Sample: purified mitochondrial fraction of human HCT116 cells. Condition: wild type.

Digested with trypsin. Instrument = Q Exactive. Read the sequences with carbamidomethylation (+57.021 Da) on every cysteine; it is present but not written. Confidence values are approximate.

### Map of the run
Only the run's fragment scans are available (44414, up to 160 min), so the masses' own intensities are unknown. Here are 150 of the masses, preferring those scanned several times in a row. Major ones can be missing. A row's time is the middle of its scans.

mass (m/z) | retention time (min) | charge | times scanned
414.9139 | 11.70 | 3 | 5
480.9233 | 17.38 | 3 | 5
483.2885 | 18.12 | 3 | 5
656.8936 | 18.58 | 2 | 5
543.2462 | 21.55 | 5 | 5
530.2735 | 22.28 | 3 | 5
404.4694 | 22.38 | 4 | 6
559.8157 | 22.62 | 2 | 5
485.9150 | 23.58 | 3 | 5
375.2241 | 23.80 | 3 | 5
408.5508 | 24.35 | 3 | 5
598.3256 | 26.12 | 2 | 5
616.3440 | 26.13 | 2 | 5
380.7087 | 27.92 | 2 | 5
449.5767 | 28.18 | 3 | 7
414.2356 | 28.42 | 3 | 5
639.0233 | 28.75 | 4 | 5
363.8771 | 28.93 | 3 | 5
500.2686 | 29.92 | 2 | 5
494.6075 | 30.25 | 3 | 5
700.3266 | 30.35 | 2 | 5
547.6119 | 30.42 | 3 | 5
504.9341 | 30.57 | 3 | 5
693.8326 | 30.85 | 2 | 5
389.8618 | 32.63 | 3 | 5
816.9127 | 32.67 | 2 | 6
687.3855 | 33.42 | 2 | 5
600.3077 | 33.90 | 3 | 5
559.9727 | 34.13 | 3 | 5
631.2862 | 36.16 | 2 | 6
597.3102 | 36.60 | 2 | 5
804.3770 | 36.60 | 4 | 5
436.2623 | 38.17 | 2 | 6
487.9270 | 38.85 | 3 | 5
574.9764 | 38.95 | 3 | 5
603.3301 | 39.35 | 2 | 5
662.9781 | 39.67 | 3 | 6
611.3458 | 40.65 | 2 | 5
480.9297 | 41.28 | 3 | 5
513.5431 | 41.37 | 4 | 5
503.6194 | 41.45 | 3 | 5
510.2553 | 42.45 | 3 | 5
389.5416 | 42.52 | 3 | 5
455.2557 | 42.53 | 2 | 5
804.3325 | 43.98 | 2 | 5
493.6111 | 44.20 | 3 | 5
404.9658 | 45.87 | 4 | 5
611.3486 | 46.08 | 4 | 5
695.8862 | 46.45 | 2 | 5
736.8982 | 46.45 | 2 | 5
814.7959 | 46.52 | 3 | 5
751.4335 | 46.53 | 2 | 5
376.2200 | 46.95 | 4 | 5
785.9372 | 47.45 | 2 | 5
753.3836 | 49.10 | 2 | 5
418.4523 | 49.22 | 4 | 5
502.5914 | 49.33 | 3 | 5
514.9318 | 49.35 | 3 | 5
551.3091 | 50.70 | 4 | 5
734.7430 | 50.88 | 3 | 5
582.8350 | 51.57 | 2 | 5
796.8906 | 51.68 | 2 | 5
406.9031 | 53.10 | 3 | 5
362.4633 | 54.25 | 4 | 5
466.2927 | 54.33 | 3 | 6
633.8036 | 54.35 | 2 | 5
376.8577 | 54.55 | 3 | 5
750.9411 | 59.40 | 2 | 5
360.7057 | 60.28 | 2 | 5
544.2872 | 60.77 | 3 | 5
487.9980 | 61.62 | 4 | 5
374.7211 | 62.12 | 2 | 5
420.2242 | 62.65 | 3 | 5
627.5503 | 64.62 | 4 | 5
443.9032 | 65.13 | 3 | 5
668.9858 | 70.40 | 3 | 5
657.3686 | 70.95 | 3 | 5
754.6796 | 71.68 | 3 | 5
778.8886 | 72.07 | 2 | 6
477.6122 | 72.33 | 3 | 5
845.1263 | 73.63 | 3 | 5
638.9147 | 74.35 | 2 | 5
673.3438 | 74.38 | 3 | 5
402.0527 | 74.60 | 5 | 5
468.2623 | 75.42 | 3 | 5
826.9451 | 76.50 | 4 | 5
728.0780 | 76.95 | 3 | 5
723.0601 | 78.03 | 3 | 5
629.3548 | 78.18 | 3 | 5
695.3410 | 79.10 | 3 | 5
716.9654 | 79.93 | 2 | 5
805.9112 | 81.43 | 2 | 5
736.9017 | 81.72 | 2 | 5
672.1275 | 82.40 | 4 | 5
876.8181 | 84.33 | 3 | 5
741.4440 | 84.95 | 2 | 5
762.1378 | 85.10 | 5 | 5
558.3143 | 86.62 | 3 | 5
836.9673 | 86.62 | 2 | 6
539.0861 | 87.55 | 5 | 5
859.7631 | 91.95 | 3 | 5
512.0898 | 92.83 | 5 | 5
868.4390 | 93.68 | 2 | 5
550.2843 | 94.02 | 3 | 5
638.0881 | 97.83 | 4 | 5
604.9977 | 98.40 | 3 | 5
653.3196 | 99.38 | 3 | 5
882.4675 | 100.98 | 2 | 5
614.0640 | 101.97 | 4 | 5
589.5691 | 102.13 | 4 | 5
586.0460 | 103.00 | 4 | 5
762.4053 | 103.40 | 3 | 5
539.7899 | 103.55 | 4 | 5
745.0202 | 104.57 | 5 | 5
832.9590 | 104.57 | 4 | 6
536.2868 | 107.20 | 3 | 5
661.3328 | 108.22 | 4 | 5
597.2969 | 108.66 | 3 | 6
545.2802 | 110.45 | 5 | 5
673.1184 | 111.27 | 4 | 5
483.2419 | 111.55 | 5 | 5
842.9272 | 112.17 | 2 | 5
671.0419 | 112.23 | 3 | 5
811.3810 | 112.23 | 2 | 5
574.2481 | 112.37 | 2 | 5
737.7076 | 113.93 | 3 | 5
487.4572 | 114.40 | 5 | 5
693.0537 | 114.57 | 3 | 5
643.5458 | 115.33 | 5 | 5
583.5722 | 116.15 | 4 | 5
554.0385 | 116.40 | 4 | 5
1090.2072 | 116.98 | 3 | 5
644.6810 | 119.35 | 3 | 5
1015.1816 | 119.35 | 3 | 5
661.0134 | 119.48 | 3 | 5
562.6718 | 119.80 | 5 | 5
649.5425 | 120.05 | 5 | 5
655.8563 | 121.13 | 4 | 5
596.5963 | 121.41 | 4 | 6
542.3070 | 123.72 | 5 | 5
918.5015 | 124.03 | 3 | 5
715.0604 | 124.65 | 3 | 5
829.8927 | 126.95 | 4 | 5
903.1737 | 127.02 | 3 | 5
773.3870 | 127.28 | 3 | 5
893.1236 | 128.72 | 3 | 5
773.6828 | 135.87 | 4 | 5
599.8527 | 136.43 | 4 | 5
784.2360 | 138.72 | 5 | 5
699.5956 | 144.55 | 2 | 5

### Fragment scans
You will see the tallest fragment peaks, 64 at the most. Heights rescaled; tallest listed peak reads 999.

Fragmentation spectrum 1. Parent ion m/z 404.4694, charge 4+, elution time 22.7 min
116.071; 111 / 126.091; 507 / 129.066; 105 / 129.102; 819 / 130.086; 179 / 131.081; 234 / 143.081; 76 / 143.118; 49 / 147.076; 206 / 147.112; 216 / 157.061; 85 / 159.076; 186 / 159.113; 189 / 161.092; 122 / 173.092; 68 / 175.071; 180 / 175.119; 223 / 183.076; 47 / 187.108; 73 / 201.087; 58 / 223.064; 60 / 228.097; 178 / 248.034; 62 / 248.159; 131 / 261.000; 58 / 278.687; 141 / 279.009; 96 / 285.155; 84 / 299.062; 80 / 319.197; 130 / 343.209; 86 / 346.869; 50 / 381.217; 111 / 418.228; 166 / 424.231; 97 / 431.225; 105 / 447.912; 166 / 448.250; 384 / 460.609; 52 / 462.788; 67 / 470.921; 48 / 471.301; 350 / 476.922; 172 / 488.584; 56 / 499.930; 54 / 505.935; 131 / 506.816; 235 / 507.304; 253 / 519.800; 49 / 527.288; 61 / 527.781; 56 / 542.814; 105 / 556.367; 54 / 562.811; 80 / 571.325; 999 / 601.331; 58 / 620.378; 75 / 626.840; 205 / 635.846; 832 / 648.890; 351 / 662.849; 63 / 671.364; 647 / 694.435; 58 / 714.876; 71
Putative peptide: VSSAEGAAKEEPKRR
Confidence in the match: 0.99
Lower-ranked matches: none in contention
From: Non-histone chromosomal protein HMG-14 (HMGN1, P05114)
Explained peaks:
129.066  GA internal
131.081  SA-CO internal
143.081  AA internal
147.076  SS-CO internal
157.061  SS-H2O internal
159.076  SA internal
159.113  a2
173.092  AE-CO internal
175.071  SS internal
175.119  y1
183.076  AE-H2O internal
187.108  b2
201.087  AE internal
278.687  y4 2+
343.209  y5 2+
381.217  y10 3+
424.231  y11 3+
447.912  y12 3+
476.922  y13 3+
505.935  y14 3+
542.814  y9 2+
556.367  y4
562.811  y10-NH3 2+
571.325  y10 2+
626.840  y11-H2O 2+
635.846  y11 2+
662.849  y12-NH3 2+
671.364  y12 2+
714.876  y13 2+

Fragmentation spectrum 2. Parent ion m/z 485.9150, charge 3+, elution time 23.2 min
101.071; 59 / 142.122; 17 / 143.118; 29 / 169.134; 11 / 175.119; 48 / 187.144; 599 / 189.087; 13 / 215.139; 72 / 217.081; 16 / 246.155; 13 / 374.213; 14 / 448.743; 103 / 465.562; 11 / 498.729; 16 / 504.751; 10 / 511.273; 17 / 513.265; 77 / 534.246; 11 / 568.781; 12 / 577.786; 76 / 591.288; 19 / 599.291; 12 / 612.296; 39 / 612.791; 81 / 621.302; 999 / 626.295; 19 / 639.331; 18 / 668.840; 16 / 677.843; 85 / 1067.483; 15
Putative peptide: TLSEETRQHQAR
Confidence in the match: 0.99
Lower-ranked matches: none in contention
From: ATPase family AAA domain-containing protein 3A (ATAD3A, Q9NVI7) (or a close relative)
Explained peaks:
101.071  Imm-Q
175.119  y1
187.144  a2
189.087  SE-CO internal
215.139  b2
217.081  SE internal
246.155  y2
374.213  y3
448.743  y7 2+
504.751  y8-NH3 2+
511.273  y4
513.265  y8 2+
568.781  y9-H2O 2+
577.786  y9 2+
612.296  y10-H2O 2+
612.791  y10-NH3 2+
621.302  y10 2+
639.331  y5
668.840  y11-H2O 2+
677.843  y11 2+

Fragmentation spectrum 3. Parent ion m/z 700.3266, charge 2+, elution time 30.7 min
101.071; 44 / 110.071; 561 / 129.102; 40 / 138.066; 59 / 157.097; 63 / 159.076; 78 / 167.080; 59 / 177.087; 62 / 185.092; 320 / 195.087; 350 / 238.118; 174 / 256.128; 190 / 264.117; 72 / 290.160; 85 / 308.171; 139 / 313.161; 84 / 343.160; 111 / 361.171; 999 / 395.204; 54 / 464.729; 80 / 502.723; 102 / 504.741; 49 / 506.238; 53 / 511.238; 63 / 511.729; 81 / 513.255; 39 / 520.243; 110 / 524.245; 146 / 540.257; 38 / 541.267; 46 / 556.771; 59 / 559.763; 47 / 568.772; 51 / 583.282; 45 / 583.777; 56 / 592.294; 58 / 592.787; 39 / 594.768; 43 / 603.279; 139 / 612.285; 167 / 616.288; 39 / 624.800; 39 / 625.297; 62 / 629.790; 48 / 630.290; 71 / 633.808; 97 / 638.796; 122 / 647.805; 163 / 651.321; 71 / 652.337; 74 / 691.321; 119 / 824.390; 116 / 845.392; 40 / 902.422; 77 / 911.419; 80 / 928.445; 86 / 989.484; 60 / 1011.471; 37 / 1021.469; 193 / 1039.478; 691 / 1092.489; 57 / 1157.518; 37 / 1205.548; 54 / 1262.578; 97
Putative peptide: HGLSEKGDSQPSAS
Confidence in the match: 0.99
Lower-ranked matches: none in contention
From: OCIA domain-containing protein 2 (OCIAD2, Q56VL3)
Explained peaks:
101.071  Imm-Q
110.071  Imm-H
157.097  PS-CO internal
159.076  y2-H2O
167.080  PS-H2O internal
177.087  y2
185.092  PS internal
195.087  b2
238.118  PSA-H2O internal
256.128  PSA internal
264.117  y3
290.160  b3-H2O
308.171  b3
343.160  y4-H2O
361.171  y4
395.204  b4
506.238  b5-H2O
511.238  b10-H2O 2+
511.729  b10-NH3 2+
520.243  b10 2+
524.245  b5
559.763  b11-H2O 2+
568.772  b11 2+
594.768  y12-NH3 2+
603.279  y12 2+
612.285  b12 2+
638.796  b13-H2O 2+
647.805  b13 2+
652.337  b6
691.321  prec-H2O 2+
824.390  b8
911.419  b9
1021.469  b10-H2O
1039.478  b10
1092.489  y11
1205.548  y12
1262.578  y13

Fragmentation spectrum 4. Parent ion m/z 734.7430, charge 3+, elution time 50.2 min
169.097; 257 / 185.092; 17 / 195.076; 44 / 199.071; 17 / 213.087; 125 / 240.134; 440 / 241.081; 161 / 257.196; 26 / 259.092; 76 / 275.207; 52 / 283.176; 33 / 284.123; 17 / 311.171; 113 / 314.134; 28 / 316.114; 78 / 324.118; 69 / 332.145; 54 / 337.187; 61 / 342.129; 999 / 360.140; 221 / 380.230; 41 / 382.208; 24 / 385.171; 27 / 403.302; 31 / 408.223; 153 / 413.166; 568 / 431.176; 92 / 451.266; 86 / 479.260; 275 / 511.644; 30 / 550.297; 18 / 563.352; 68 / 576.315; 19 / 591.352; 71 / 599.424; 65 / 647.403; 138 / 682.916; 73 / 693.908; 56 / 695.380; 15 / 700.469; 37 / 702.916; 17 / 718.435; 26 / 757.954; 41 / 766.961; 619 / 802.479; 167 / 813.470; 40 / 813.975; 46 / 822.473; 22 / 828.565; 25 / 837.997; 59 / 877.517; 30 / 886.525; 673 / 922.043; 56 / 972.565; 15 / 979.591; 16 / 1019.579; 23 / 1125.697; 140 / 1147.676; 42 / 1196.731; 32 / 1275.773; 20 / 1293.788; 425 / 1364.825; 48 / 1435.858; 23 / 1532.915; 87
Putative peptide: [Acetyl]-SETAPAAPAAPAPAEKTPVKKK
Confidence in the match: 0.99
Lower-ranked matches: none in contention
From: Histone H1.4 (H1-4, P10412)
Explained peaks:
169.097  AP internal
240.134  APA internal
241.081  b2-H2O
257.196  y2-H2O
259.092  b2
275.207  y2
311.171  APAA internal
332.145  a3
337.187  PAAP internal
342.129  b3-H2O
360.140  b3
403.302  y3
408.223  PAAPA internal
413.166  b4-H2O
431.176  b4
479.260  PAAPAA internal
563.352  y10 2+
599.424  y5
647.403  y12 2+
682.916  y13 2+
700.469  y6
718.435  y14 2+
757.954  y15-H2O 2+
766.961  y15 2+
802.479  y16 2+
828.565  y7
837.997  y17 2+
877.517  y18-H2O 2+
886.525  y18 2+
922.043  y19 2+
972.565  y20 2+
1125.697  y10
1196.731  y11
1275.773  y12-H2O
1293.788  y12
1364.825  y13
1435.858  y14
1532.915  y15

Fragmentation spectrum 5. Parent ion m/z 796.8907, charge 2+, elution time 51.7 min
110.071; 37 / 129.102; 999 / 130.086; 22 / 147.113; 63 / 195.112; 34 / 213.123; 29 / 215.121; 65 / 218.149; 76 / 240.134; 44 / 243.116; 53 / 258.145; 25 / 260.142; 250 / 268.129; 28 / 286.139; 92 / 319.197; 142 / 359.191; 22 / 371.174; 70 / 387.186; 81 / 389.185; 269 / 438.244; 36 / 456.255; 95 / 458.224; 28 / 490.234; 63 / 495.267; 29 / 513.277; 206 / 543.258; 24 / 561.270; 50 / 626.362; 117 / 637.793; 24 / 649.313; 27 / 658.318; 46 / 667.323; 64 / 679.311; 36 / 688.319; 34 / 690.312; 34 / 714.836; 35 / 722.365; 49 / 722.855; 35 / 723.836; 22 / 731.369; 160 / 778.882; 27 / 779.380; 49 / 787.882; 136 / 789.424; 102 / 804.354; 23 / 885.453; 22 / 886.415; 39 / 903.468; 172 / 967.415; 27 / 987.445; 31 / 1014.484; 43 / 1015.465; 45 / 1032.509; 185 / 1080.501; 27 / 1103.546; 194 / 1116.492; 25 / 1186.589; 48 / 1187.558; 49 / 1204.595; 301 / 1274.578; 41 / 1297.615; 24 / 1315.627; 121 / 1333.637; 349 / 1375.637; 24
Putative peptide: MKETAENYLGHTAK
Confidence in the match: 0.99
Lower-ranked matches: none in contention
From: Stress-70 protein, mitochondrial (HSPA9, P38646)
Explained peaks:
110.071  Imm-H
129.102  y1-H2O
130.086  y1-NH3
147.113  y1
218.149  y2
240.134  KE-H2O internal
243.116  b2-NH3
258.145  KE internal
260.142  b2
319.197  y3
359.191  KET internal
371.174  b3-H2O
389.185  b3
438.244  y4-H2O
456.255  y4
490.234  b4
495.267  y5-H2O
513.277  y5
543.258  b5-H2O
561.270  b5
626.362  y6
637.793  b11 2+
658.318  y12-H2O 2+
667.323  y12 2+
679.311  b12-H2O 2+
688.319  b12 2+
690.312  b6
714.836  b13-H2O 2+
722.365  y13-H2O 2+
722.855  y13-NH3 2+
723.836  b13 2+
731.369  y13 2+
787.882  prec-H2O 2+
789.424  y7
804.354  b7
885.453  y8-H2O
903.468  y8
967.415  b8
1032.509  y9
1080.501  b9
1103.546  y10
1186.589  y11-H2O
1187.558  y11-NH3
1204.595  y11
1274.578  b11
1315.627  y12-H2O
1333.637  y12
1375.637  b12

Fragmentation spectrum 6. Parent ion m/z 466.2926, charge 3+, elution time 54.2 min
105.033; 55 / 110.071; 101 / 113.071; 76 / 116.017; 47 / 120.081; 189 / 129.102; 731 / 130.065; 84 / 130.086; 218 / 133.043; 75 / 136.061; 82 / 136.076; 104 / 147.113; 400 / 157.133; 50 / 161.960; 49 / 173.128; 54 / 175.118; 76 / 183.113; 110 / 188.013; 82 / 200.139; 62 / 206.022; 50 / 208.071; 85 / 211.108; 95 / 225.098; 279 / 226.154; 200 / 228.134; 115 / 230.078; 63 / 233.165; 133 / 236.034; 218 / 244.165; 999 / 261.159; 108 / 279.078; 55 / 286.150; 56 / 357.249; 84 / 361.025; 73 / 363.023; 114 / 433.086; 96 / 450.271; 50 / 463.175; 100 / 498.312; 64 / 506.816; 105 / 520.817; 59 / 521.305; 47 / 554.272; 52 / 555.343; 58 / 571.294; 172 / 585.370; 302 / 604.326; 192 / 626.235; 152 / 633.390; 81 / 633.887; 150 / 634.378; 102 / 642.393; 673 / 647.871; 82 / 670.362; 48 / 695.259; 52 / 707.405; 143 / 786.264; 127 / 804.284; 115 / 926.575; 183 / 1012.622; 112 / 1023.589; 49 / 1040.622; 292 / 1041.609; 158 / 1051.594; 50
Putative peptide: INSLRKNTILPK
Confidence in the match: 0.90
Lower-ranked matches: none in contention
From: Small ribosomal subunit protein uS14m (MRPS14, O60783)
Explained peaks:
129.102  y1-H2O
130.086  y1-NH3
147.113  y1
200.139  a2
211.108  b2-NH3
226.154  y2-H2O
228.134  b2
244.165  y2
357.249  y3
520.817  b9 2+
585.370  y10 2+
633.390  y11-H2O 2+
642.393  y11 2+
1012.622  a9
1023.589  b9-NH3
1040.622  b9

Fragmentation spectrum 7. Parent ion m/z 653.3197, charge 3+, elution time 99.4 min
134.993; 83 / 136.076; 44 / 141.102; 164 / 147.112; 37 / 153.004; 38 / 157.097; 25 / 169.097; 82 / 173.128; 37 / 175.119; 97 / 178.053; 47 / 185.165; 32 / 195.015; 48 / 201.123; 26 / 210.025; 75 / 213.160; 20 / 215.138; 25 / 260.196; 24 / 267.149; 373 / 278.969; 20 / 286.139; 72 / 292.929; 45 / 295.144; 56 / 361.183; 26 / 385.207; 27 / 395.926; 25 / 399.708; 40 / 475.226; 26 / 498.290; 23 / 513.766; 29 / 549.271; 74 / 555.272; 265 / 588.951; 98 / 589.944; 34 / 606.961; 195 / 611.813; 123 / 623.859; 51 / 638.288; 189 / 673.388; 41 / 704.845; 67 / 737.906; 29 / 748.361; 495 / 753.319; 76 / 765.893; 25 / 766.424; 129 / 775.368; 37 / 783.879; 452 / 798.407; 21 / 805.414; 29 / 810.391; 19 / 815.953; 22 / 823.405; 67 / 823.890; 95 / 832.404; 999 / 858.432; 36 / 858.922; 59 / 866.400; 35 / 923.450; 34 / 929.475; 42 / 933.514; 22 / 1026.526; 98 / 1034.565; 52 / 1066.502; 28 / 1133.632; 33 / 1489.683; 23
Putative peptide: FFPASADRTVIDYNGER
Confidence in the match: 0.99
Lower-ranked matches: none in contention
From: Protein disulfide-isomerase (P4HB, P07237)
Explained peaks:
136.076  Imm-Y
141.102  PA-CO internal
169.097  PA internal
173.128  TV-CO internal
175.119  y1
185.165  VI-CO internal
201.123  TV internal
213.160  VI internal
267.149  a2
295.144  b2
361.183  y3
475.226  y4
555.272  y15 3+
611.813  y10 2+
638.288  y5
704.845  y12 2+
748.361  y13 2+
753.319  y6
775.368  y14-NH3 2+
783.879  y14 2+
823.405  y15-H2O 2+
823.890  y15-NH3 2+
832.404  y15 2+
866.400  y7

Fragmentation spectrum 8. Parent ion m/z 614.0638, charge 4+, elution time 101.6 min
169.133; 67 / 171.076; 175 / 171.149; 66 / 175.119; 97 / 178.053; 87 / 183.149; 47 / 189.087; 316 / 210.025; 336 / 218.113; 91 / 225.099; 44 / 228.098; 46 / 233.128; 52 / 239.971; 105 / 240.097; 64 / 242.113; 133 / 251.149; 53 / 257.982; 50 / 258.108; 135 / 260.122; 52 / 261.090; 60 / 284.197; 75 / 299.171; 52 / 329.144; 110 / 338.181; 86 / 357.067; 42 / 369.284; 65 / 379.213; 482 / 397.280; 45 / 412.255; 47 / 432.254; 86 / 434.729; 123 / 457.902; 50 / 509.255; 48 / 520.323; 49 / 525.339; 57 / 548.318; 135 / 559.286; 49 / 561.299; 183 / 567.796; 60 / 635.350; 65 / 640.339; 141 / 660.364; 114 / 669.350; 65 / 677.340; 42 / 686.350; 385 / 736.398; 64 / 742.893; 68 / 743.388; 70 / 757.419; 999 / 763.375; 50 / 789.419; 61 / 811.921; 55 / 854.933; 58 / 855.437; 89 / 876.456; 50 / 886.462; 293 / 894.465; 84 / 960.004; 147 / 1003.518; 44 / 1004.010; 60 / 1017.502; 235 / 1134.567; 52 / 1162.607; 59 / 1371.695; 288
Putative peptide: TSSATSPISHLPGSLMEPVEKER
Confidence in the match: 0.99
Lower-ranked matches: none in contention
From: FAST kinase domain-containing protein 4 (TBRG4, Q969Z0)
Explained peaks:
171.076  b2-H2O
175.119  y1
189.087  b2
225.099  SH internal
242.113  PGS internal
251.149  HL internal
258.108  b3-H2O
260.122  SAT internal
261.090  ME internal
329.144  b4-H2O
338.181  ISH internal
379.213  y6 2+
432.254  y3
434.729  y7-H2O 2+
457.902  y12 3+
509.255  y8 2+
548.318  PISHL internal
561.299  y4
640.339  y17 3+
660.364  y5
669.350  y18 3+
677.340  y12-H2O 2+
686.350  y12 2+
742.893  y13 2+
757.419  y6
854.933  y15 2+
855.437  y15 2+ M+1
886.462  y7
960.004  y17 2+
1003.518  y18 2+
1017.502  y8
1371.695  y12

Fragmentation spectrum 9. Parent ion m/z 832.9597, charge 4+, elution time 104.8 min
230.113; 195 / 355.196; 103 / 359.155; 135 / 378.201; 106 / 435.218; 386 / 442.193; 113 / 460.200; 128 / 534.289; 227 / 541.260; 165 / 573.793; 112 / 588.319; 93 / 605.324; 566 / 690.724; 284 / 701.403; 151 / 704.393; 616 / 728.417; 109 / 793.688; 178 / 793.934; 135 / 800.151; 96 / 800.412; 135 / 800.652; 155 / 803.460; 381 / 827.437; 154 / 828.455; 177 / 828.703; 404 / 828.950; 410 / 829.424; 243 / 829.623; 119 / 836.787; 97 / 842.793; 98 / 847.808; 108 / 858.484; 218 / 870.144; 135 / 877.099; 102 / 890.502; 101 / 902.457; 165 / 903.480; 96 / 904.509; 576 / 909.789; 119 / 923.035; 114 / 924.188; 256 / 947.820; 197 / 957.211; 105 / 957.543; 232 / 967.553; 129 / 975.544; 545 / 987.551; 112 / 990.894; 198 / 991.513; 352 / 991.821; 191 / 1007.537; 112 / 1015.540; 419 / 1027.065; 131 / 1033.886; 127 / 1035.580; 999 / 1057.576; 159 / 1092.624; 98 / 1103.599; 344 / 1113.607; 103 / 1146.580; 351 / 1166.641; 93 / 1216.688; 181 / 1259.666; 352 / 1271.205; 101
Putative peptide: SAAETVTKGGIMLPEKSQGKVLQATVVAVGSGSK
Confidence in the match: 0.99
Lower-ranked matches: none in contention
From: 10 kDa heat shock protein, mitochondrial (HSPE1, P61604)
Explained peaks:
230.113  b3
355.196  PEK internal
359.155  b4
378.201  y4
435.218  y5
442.193  b5-H2O
460.200  b5
534.289  y6
541.260  b6-H2O
573.793  b12 2+
605.324  y7
690.724  y21 3+
704.393  y8
728.417  y22 3+
803.460  y9
828.455  prec-H2O 4+
828.703  prec-NH3 4+
828.950  prec-NH3 4+ M+1
842.793  b25 3+
847.808  y26 3+
858.484  y18 2+
890.502  y27 3+
902.457  b10
904.509  y10
924.188  y28 3+
957.211  y29 3+
957.543  y11-H2O
975.544  y11
987.551  a11
990.894  y30 3+
1007.537  b20 2+
1015.540  b11
1027.065  y21-NH3 2+
1035.580  y21 2+
1057.576  y32 3+
1103.599  y12
1113.607  b22 2+
1146.580  b12
1216.688  y13
1259.666  b13
1271.205  y26 2+

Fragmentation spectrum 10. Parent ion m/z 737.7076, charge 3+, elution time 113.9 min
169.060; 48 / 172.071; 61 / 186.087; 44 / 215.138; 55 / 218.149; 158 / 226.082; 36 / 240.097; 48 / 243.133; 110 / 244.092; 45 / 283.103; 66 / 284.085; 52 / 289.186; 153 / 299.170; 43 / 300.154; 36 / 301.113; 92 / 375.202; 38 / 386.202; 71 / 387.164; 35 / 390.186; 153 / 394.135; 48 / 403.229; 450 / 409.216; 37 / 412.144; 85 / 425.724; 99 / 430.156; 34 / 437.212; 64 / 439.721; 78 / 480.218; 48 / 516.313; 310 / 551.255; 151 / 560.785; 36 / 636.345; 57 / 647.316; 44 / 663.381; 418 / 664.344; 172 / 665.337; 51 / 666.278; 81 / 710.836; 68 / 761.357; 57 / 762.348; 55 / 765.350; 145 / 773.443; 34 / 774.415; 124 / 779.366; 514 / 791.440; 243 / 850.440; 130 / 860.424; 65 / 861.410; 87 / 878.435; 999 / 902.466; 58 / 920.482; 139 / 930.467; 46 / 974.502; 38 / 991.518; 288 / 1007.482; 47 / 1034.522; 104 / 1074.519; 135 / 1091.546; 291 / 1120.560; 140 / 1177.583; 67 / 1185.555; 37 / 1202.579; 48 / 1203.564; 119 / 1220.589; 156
Putative peptide: LGEHNIDVLEGNEQFINAAK
Confidence in the match: 0.99
Lower-ranked matches: none in contention
From: Trypsin (P00761, Sus scrofa), a common contaminant
Explained peaks:
172.071  GN internal
186.087  NA internal
215.138  LE-CO internal
218.149  y2
226.082  NE-H2O internal
243.133  LE internal
244.092  NE internal
283.103  EGN-H2O internal
289.186  y3
299.170  INA internal
300.154  b3
301.113  EGN internal
375.202  FIN internal
386.202  y4-NH3
390.186  b7 2+
403.229  y4
409.216  a4
430.156  EGNE internal
437.212  b4
439.721  b8 2+
480.218  HNID internal
516.313  y5
551.255  b5
560.785  b10 2+
636.345  a6
647.316  b6-NH3
663.381  y6
664.344  b6
710.836  b13 2+
761.357  b7-H2O
774.415  y7-NH3
779.366  b7
791.440  y7
850.440  a8
860.424  b8-H2O
861.410  b8-NH3
878.435  b8
902.466  y8-H2O
920.482  y8
991.518  b9
1034.522  y9
1074.519  y10-NH3
1091.546  y10
1120.560  b10
1177.583  b11
1202.579  y11-H2O
1203.564  y11-NH3
1220.589  y11

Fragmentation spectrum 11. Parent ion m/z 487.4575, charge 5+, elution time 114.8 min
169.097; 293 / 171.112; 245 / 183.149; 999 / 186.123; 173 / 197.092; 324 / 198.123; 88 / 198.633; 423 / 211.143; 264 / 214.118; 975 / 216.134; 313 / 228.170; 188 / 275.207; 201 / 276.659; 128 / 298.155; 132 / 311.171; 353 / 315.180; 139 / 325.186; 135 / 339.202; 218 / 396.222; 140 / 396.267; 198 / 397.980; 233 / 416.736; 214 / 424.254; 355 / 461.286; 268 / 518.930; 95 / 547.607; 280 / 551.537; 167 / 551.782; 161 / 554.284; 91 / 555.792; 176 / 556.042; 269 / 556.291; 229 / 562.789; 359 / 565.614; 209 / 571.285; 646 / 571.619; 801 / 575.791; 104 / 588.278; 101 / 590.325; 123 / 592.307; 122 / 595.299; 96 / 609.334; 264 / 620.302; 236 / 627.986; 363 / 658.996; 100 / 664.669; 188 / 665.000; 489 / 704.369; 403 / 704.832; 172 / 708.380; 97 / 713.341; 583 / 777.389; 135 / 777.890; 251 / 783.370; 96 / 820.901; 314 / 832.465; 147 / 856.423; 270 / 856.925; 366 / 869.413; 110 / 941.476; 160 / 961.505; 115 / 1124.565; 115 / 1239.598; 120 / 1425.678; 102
Putative peptide: VNPIQGLASKWDYEKNEWKK
Confidence in the match: 0.99
Lower-ranked matches: none in contention
From: Cytochrome c oxidase subunit 4 isoform 1, mitochondrial (COX4I1, P13073)
Explained peaks:
171.112  GL internal
183.149  PI-CO internal
186.123  a2
197.092  b2-NH3
198.123  SK-H2O internal
211.143  PI internal
214.118  b2
216.134  SK internal
275.207  y2
311.171  b3
315.180  KW internal
325.186  NPI internal
339.202  PIQ internal
396.222  PIQG internal
416.736  y6 2+
424.254  b4
461.286  y3
547.607  y12 3+
562.789  y8 2+
571.285  y13 3+
571.619  y13 3+ M+1
590.325  y4
592.307  b6-NH3
609.334  b6
620.302  y9 2+
627.986  y15 3+
704.369  y5
704.832  y10-NH3 2+
713.341  y10 2+
777.389  y11 2+
777.890  y11 2+ M+1
820.901  y12 2+
832.465  y6
856.423  y13 2+
856.925  b15-NH3 2+
941.476  y15 2+
961.505  y7
1124.565  y8
1239.598  y9
1425.678  y10

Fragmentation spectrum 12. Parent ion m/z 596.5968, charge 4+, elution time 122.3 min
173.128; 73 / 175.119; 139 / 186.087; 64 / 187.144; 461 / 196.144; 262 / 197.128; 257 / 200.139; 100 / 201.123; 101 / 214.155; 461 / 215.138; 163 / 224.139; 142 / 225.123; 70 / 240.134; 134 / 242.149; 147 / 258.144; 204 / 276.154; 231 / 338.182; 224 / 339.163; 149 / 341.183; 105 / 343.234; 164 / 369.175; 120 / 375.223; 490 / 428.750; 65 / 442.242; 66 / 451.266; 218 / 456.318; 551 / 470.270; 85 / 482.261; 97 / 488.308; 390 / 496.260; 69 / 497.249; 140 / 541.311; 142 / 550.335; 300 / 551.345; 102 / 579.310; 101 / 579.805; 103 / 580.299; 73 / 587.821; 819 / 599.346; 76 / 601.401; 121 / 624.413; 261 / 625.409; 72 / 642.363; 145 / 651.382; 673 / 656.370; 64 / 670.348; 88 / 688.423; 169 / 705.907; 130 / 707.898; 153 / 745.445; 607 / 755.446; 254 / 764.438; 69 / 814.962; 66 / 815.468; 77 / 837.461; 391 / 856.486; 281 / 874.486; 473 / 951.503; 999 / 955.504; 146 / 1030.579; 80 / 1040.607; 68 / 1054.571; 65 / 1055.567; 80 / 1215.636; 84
Putative peptide: TLKIPAMTIAKNAGVEGSLIVEK
Confidence in the match: 0.99
Lower-ranked matches: none in contention
From: 60 kDa heat shock protein, mitochondrial (HSPD1, P10809)
Explained peaks:
173.128  SL-CO internal
186.087  NA internal
187.144  a2
197.128  b2-H2O
200.139  AK internal
201.123  SL internal
215.138  b2
258.144  y2-H2O
276.154  y2
343.234  b3
375.223  y3
428.750  b8 2+
456.318  b4
488.308  y4
624.413  b6
688.423  y6
705.907  b14 2+
707.898  y14 2+
745.445  y7
755.446  b7
764.438  y15 2+
814.962  y16 2+
815.468  y16 2+ M+1
856.486  b8
874.486  y8
1030.579  y10
1040.607  b10

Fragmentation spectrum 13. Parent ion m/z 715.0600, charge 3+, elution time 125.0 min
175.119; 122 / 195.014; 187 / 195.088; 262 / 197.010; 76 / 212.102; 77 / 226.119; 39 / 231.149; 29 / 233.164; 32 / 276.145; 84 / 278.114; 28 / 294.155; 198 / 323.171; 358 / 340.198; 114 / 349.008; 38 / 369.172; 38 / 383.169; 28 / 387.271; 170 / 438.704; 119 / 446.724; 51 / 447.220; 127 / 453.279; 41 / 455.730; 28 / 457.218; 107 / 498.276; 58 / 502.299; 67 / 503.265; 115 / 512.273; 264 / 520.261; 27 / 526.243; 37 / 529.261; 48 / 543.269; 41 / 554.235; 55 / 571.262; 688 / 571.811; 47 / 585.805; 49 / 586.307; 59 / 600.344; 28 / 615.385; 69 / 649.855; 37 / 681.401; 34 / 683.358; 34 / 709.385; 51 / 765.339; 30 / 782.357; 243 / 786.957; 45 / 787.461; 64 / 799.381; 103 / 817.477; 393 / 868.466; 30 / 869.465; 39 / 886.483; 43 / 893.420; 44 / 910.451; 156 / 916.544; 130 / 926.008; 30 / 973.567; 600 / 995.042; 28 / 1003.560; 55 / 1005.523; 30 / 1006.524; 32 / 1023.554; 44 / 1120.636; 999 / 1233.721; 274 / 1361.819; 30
Putative peptide: HGVYNPNKIFGVTTLDIVR
Confidence in the match: 0.99
Lower-ranked matches: none in contention
From: Malate dehydrogenase, mitochondrial (MDH2, P40926)
Explained peaks:
175.119  y1
195.088  b2
212.102  NP internal
276.145  b3-H2O
278.114  YN internal
294.155  b3
340.198  PNK internal
383.169  b7-NH3 2+
387.271  y3
446.724  b8-H2O 2+
447.220  b8-NH3 2+
453.279  PNKI internal
455.730  b8 2+
457.218  b4
502.299  y4
503.265  b9-H2O 2+
512.273  b9 2+
543.269  a5
554.235  b5-NH3
571.262  b5
585.805  b10 2+
586.307  b10 2+ M+1
615.385  y5
709.385  prec-NH3 3+
765.339  b7-NH3
782.357  b7
786.957  y14 2+
787.461  y14 2+ M+1
817.477  y7
893.420  b8-NH3
910.451  b8
916.544  y8
973.567  y9
995.042  y18-NH3 2+
1003.560  y18 2+
1005.523  b9-H2O
1006.524  b9-H2O M+1
1120.636  y10
1233.721  y11
1361.819  y12

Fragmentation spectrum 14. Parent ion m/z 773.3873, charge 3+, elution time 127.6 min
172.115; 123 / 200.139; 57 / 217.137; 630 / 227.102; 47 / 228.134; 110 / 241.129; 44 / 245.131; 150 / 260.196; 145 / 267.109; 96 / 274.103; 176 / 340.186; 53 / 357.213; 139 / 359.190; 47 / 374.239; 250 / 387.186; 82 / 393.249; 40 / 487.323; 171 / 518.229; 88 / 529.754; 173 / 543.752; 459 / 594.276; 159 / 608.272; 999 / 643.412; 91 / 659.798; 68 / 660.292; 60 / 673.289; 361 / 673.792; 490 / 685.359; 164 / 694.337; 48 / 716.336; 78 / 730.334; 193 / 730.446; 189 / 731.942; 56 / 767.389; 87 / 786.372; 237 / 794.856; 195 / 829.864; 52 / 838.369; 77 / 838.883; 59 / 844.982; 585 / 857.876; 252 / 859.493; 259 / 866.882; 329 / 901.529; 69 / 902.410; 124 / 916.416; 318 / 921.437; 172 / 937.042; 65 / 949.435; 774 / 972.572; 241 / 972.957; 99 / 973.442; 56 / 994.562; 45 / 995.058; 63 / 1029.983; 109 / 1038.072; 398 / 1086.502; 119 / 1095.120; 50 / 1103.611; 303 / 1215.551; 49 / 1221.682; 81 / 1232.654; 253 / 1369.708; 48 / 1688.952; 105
Putative peptide: TREGNDLYHEMIESGVINLK
Confidence in the match: 0.99
Lower-ranked matches: none in contention
From: ATP synthase F(1) complex subunit beta, mitochondrial (ATP5F1B, P06576)
Explained peaks:
200.139  IN-CO internal
228.134  IN internal
241.129  b2-NH3
260.196  y2
267.109  HE internal
274.103  ESG internal
357.213  y3-NH3
374.239  y3
387.186  IESG internal
487.323  y4
543.752  b9 2+
608.272  b10 2+
643.412  y6
673.289  b6
673.792  b11 2+
685.359  y12 2+
730.334  b12 2+
730.446  y7
767.389  prec-H2O 3+
786.372  b7
794.856  b13 2+
829.864  b14-NH3 2+
838.369  b14 2+
857.876  b15-H2O 2+
859.493  y8
866.882  b15 2+
916.416  b16 2+
921.437  a8
949.435  b8
972.572  y9
972.957  b17 2+
1029.983  b18 2+
1086.502  b9
1103.611  y10
1232.654  y11
1369.708  y12
Further peaks fit a co-eluting peptide: MISDAIPELKASIKKGEDFVK [z=3] - b2 245.131, y3 393.249, b5 518.229, y6 694.337, y11 1221.682, y15 1688.952

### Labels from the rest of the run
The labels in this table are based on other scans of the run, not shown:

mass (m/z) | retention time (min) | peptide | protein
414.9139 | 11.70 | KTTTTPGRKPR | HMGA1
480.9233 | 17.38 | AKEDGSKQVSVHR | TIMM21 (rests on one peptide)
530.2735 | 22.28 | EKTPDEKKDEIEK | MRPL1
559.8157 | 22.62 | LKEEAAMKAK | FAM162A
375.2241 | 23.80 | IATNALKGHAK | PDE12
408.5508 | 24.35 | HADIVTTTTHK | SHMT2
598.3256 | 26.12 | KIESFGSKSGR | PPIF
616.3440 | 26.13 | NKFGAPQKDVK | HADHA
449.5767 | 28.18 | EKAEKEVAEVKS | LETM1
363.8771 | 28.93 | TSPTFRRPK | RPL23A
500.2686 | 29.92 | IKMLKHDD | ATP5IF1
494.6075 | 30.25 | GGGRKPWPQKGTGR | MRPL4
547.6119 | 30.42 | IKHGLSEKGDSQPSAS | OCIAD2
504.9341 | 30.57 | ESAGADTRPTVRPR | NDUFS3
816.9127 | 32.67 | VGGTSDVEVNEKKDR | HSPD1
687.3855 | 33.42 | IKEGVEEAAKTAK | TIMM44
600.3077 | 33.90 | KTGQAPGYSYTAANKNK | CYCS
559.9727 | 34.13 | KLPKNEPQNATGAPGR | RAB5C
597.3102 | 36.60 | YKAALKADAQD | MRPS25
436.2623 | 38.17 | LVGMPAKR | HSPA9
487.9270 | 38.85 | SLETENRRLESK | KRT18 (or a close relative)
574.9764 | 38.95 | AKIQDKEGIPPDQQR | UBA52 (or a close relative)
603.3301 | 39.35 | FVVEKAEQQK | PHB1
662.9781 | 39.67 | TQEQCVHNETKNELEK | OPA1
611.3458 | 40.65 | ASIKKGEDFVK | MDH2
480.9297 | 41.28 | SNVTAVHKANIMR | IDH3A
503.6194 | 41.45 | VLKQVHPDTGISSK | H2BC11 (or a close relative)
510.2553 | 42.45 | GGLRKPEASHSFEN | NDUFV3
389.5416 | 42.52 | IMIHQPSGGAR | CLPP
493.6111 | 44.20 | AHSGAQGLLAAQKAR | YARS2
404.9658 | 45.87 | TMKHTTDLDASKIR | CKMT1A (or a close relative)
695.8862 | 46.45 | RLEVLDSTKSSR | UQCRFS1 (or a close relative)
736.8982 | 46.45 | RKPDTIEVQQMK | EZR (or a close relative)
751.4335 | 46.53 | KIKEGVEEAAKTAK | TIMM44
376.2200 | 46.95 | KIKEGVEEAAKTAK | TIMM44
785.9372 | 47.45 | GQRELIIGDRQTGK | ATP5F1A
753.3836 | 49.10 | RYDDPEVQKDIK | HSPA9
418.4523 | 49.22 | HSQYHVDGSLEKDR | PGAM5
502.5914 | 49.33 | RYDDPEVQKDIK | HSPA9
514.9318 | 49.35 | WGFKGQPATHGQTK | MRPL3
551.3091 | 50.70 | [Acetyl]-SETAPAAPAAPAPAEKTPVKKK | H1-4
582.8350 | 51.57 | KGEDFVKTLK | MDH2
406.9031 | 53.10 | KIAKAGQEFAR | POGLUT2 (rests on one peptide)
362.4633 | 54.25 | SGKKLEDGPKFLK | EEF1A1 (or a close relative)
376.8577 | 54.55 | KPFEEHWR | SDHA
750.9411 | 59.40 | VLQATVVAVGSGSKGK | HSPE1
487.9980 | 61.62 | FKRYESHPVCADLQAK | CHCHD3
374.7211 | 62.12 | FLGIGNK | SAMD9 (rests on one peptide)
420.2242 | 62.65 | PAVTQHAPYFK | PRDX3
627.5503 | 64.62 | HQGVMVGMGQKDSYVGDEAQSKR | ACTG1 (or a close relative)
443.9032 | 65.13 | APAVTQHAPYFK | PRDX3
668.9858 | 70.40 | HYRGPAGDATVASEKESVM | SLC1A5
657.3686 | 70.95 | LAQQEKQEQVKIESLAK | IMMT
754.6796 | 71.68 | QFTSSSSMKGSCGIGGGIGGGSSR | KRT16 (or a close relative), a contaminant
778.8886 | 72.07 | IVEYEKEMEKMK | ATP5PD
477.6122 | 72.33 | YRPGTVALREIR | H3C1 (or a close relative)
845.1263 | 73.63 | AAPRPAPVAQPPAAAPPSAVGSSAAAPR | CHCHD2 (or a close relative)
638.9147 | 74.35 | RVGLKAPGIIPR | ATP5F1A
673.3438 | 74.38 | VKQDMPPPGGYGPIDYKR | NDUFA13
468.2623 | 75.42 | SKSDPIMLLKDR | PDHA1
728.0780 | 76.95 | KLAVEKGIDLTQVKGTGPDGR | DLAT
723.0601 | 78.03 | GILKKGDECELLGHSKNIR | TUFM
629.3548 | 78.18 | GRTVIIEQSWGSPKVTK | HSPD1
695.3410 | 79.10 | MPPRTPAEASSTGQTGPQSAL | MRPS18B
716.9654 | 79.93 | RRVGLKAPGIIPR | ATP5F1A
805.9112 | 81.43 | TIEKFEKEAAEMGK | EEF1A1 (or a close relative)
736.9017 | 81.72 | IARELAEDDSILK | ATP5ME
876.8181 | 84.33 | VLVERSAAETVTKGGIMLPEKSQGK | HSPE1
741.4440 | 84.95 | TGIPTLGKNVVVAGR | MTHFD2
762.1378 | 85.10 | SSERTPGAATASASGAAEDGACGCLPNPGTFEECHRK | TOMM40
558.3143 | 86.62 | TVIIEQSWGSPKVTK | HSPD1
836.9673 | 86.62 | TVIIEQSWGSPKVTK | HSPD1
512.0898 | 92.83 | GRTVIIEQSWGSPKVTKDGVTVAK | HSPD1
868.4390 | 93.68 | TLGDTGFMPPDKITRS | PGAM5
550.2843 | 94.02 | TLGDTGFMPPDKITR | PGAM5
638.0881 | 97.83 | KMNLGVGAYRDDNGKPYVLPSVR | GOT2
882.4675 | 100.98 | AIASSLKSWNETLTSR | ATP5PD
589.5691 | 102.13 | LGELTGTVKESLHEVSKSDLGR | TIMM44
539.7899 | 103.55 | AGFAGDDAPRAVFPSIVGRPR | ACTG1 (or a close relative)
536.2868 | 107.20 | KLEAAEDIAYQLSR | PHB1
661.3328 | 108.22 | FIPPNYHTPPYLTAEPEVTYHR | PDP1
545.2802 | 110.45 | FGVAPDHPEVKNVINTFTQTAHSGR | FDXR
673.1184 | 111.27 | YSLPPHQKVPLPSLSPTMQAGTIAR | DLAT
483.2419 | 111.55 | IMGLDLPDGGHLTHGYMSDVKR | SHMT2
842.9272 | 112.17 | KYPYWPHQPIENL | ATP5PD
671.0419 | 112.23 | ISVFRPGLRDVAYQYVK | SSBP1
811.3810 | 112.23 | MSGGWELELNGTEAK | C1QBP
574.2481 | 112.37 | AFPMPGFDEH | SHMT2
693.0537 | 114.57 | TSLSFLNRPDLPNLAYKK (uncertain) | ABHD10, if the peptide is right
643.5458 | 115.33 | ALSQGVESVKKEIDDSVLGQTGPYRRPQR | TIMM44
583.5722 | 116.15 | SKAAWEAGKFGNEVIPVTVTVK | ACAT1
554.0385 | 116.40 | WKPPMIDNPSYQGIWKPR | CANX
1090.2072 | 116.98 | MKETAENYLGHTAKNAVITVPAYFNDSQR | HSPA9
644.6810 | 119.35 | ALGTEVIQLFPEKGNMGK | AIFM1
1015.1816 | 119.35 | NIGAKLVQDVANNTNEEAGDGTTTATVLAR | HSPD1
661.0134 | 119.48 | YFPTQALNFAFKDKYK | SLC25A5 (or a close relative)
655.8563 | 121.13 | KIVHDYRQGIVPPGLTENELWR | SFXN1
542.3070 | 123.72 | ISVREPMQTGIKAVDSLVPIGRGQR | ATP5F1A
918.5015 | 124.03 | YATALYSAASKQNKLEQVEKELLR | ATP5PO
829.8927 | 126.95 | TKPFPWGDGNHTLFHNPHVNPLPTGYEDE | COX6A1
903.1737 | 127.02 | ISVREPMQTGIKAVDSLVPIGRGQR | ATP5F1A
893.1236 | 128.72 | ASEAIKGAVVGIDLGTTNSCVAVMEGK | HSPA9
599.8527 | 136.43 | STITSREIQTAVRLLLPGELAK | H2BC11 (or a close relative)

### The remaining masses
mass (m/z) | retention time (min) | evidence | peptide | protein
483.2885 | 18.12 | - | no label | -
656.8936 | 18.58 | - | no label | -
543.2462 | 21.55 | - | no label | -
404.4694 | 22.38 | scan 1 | VSSAEGAAKEEPKRR | HMGN1
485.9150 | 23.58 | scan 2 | TLSEETRQHQAR | ATAD3A (or a close relative)
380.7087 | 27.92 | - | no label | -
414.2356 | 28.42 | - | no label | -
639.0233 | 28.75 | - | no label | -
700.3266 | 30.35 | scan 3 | HGLSEKGDSQPSAS | OCIAD2
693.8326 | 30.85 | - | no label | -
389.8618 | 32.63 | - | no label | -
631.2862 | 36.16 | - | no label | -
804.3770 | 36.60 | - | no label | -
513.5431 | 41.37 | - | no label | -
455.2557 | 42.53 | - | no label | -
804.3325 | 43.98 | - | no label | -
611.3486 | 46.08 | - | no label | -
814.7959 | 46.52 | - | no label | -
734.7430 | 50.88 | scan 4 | [Acetyl]-SETAPAAPAAPAPAEKTPVKKK | H1-4
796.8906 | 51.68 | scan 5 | MKETAENYLGHTAK | HSPA9
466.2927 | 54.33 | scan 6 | INSLRKNTILPK | MRPS14
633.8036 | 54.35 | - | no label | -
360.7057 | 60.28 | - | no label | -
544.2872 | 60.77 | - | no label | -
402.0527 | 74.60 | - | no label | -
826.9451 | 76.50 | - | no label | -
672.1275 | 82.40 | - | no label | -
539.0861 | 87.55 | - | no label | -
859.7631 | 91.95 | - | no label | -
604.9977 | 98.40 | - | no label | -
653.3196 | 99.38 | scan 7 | FFPASADRTVIDYNGER | P4HB
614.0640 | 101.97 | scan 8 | TSSATSPISHLPGSLMEPVEKER | TBRG4
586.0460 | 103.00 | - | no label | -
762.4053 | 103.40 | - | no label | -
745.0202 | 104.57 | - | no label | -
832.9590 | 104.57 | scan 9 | SAAETVTKGGIMLPEKSQGKVLQATVVAVGSGSK | HSPE1
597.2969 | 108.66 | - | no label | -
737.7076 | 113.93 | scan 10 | LGEHNIDVLEGNEQFINAAK | Trypsin (P00761) of Sus scrofa, a contaminant
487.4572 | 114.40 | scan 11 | VNPIQGLASKWDYEKNEWKK | COX4I1
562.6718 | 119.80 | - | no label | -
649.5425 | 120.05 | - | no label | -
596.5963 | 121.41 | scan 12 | TLKIPAMTIAKNAGVEGSLIVEK | HSPD1
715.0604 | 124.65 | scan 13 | HGVYNPNKIFGVTTLDIVR | MDH2
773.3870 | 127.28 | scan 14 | TREGNDLYHEMIESGVINLK | ATP5F1B
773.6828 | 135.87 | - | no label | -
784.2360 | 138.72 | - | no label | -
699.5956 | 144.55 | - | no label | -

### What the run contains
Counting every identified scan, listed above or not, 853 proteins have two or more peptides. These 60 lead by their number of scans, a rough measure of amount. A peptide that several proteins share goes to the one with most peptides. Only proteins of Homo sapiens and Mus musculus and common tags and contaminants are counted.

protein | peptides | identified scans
60 kDa heat shock protein, mitochondrial (HSPD1, P10809) | 119 | 1255
Stress-70 protein, mitochondrial (HSPA9, P38646) | 80 | 528
ATP synthase F(1) complex subunit alpha, mitochondrial (ATP5F1A, P25705) | 57 | 323
Malate dehydrogenase, mitochondrial (MDH2, P40926) | 45 | 297
Elongation factor Tu, mitochondrial (TUFM, P49411) | 50 | 295
ATPase family AAA domain-containing protein 3A (ATAD3A, Q9NVI7) | 64 | 260
10 kDa heat shock protein, mitochondrial (HSPE1, P61604) | 38 | 246
ATP synthase F(1) complex subunit beta, mitochondrial (ATP5F1B, P06576) | 39 | 229
MICOS complex subunit MIC60 (IMMT, Q16891) | 57 | 198
Serine hydroxymethyltransferase, mitochondrial (SHMT2, P34897) | 45 | 183
Prohibitin-2 (PHB2, Q99623) | 42 | 182
Oxygen-dependent coproporphyrinogen-III oxidase, mitochondrial (CPOX, P36551) | 40 | 180
Actin, cytoplasmic 2 (ACTG1, P63261) | 35 | 173
MICOS complex subunit MIC19 (CHCHD3, Q9NX63) | 32 | 172
Prelamin-A/C (LMNA, P02545) | 58 | 159
Histone H1.2 (H1-2, P16403) | 30 | 159
ADP/ATP translocase 2 (SLC25A5, P05141) | 41 | 155
Leucine-rich PPR motif-containing protein, mitochondrial (LRPPRC, P42704) | 64 | 139
Prohibitin 1 (PHB1, P35232) | 36 | 138
Succinate dehydrogenase [ubiquinone] flavoprotein subunit, mitochondrial (SDHA, P31040) | 37 | 132
Dihydrolipoyl dehydrogenase, mitochondrial (DLD, P09622) | 25 | 132
Aspartate aminotransferase, mitochondrial (GOT2, P00505) | 29 | 130
Trypsin (P00761, Sus scrofa), a common contaminant | 23 | 126
Cytochrome b-c1 complex subunit 1, mitochondrial (UQCRC1, P31930) | 31 | 122
Mitochondrial import inner membrane translocase subunit TIM44 (TIMM44, O43615) | 23 | 117
Cytochrome c oxidase subunit 4 isoform 1, mitochondrial (COX4I1, P13073) | 16 | 116
ATP synthase peripheral stalk subunit OSCP, mitochondrial (ATP5PO, P48047) | 28 | 114
Acetyl-CoA acetyltransferase, mitochondrial (ACAT1, P24752) | 31 | 112
Sideroflexin-1 (SFXN1, Q9H9B4) | 31 | 111
Cytochrome b-c1 complex subunit 2, mitochondrial (UQCRC2, P22695) | 27 | 110
Keratin, type II cytoskeletal 1 (KRT1, P04264), a common contaminant | 41 | 104
Mitochondrial proton/calcium exchanger protein (LETM1, O95202) | 33 | 101
Trifunctional enzyme subunit alpha, mitochondrial (HADHA, P40939) | 43 | 99
Glutamate dehydrogenase 1, mitochondrial (GLUD1, P00367) | 34 | 99
Ezrin (EZR, P15311) | 30 | 95
ATP synthase peripheral stalk subunit d, mitochondrial (ATP5PD, O75947) | 25 | 95
Keratin, type II cytoskeletal 8 (KRT8, P05787) | 35 | 93
Apoptosis-inducing factor 1, mitochondrial (AIFM1, O95831) | 34 | 93
Serine/threonine-protein phosphatase PGAM5, mitochondrial (PGAM5, Q96HS1) | 29 | 93
Endoplasmic reticulum chaperone BiP (HSPA5, P11021) | 33 | 91
Cytochrome b-c1 complex subunit 6, mitochondrial (UQCRH, P07919) | 15 | 91
Stomatin-like protein 2, mitochondrial (STOML2, Q9UJZ1) | 29 | 89
Ornithine aminotransferase, mitochondrial (OAT, P04181) | 28 | 89
Non-selective voltage-gated ion channel VDAC2 (VDAC2, P45880) | 16 | 89
Mitochondrial inner membrane m-AAA protease component AFG3L2 (AFG3L2, Q9Y4W6) | 34 | 87
Solute carrier family 25 member 3 (SLC25A3, Q00325) | 22 | 87
Thioredoxin-dependent peroxide reductase, mitochondrial (PRDX3, P30048) | 18 | 87
Heat shock protein 75 kDa, mitochondrial (TRAP1, Q12931) | 33 | 86
Mitochondrial import receptor subunit TOM70 (TOMM70, O94826) | 37 | 84
Glyceraldehyde-3-phosphate dehydrogenase (GAPDH, P04406) | 26 | 83
SRA stem-loop-interacting RNA-binding protein, mitochondrial (SLIRP, Q9GZT3) | 13 | 83
NADPH:adrenodoxin oxidoreductase, mitochondrial (FDXR, P22570) | 23 | 82
Keratin, type I cytoskeletal 10 (KRT10, P13645), a common contaminant | 30 | 78
Keratin, type I cytoskeletal 16 (KRT16, P08779), a common contaminant | 30 | 76
Lon protease homolog, mitochondrial (LONP1, P36776) | 34 | 74
Dihydrolipoyllysine-residue acetyltransferase component of pyruvate dehydrogenase complex, mitochondrial (DLAT, P10515) | 20 | 74
Histone H2B type 1-J (H2BC11, P06899) (or a close relative) | 13 | 74
Transcription factor A, mitochondrial (TFAM, Q00059) | 25 | 72
Isoform 2 of NADH dehydrogenase [ubiquinone] flavoprotein 3, mitochondrial (NDUFV3, P56181-2) | 23 | 72
Non-selective voltage-gated ion channel VDAC1 (VDAC1, P21796) | 18 | 72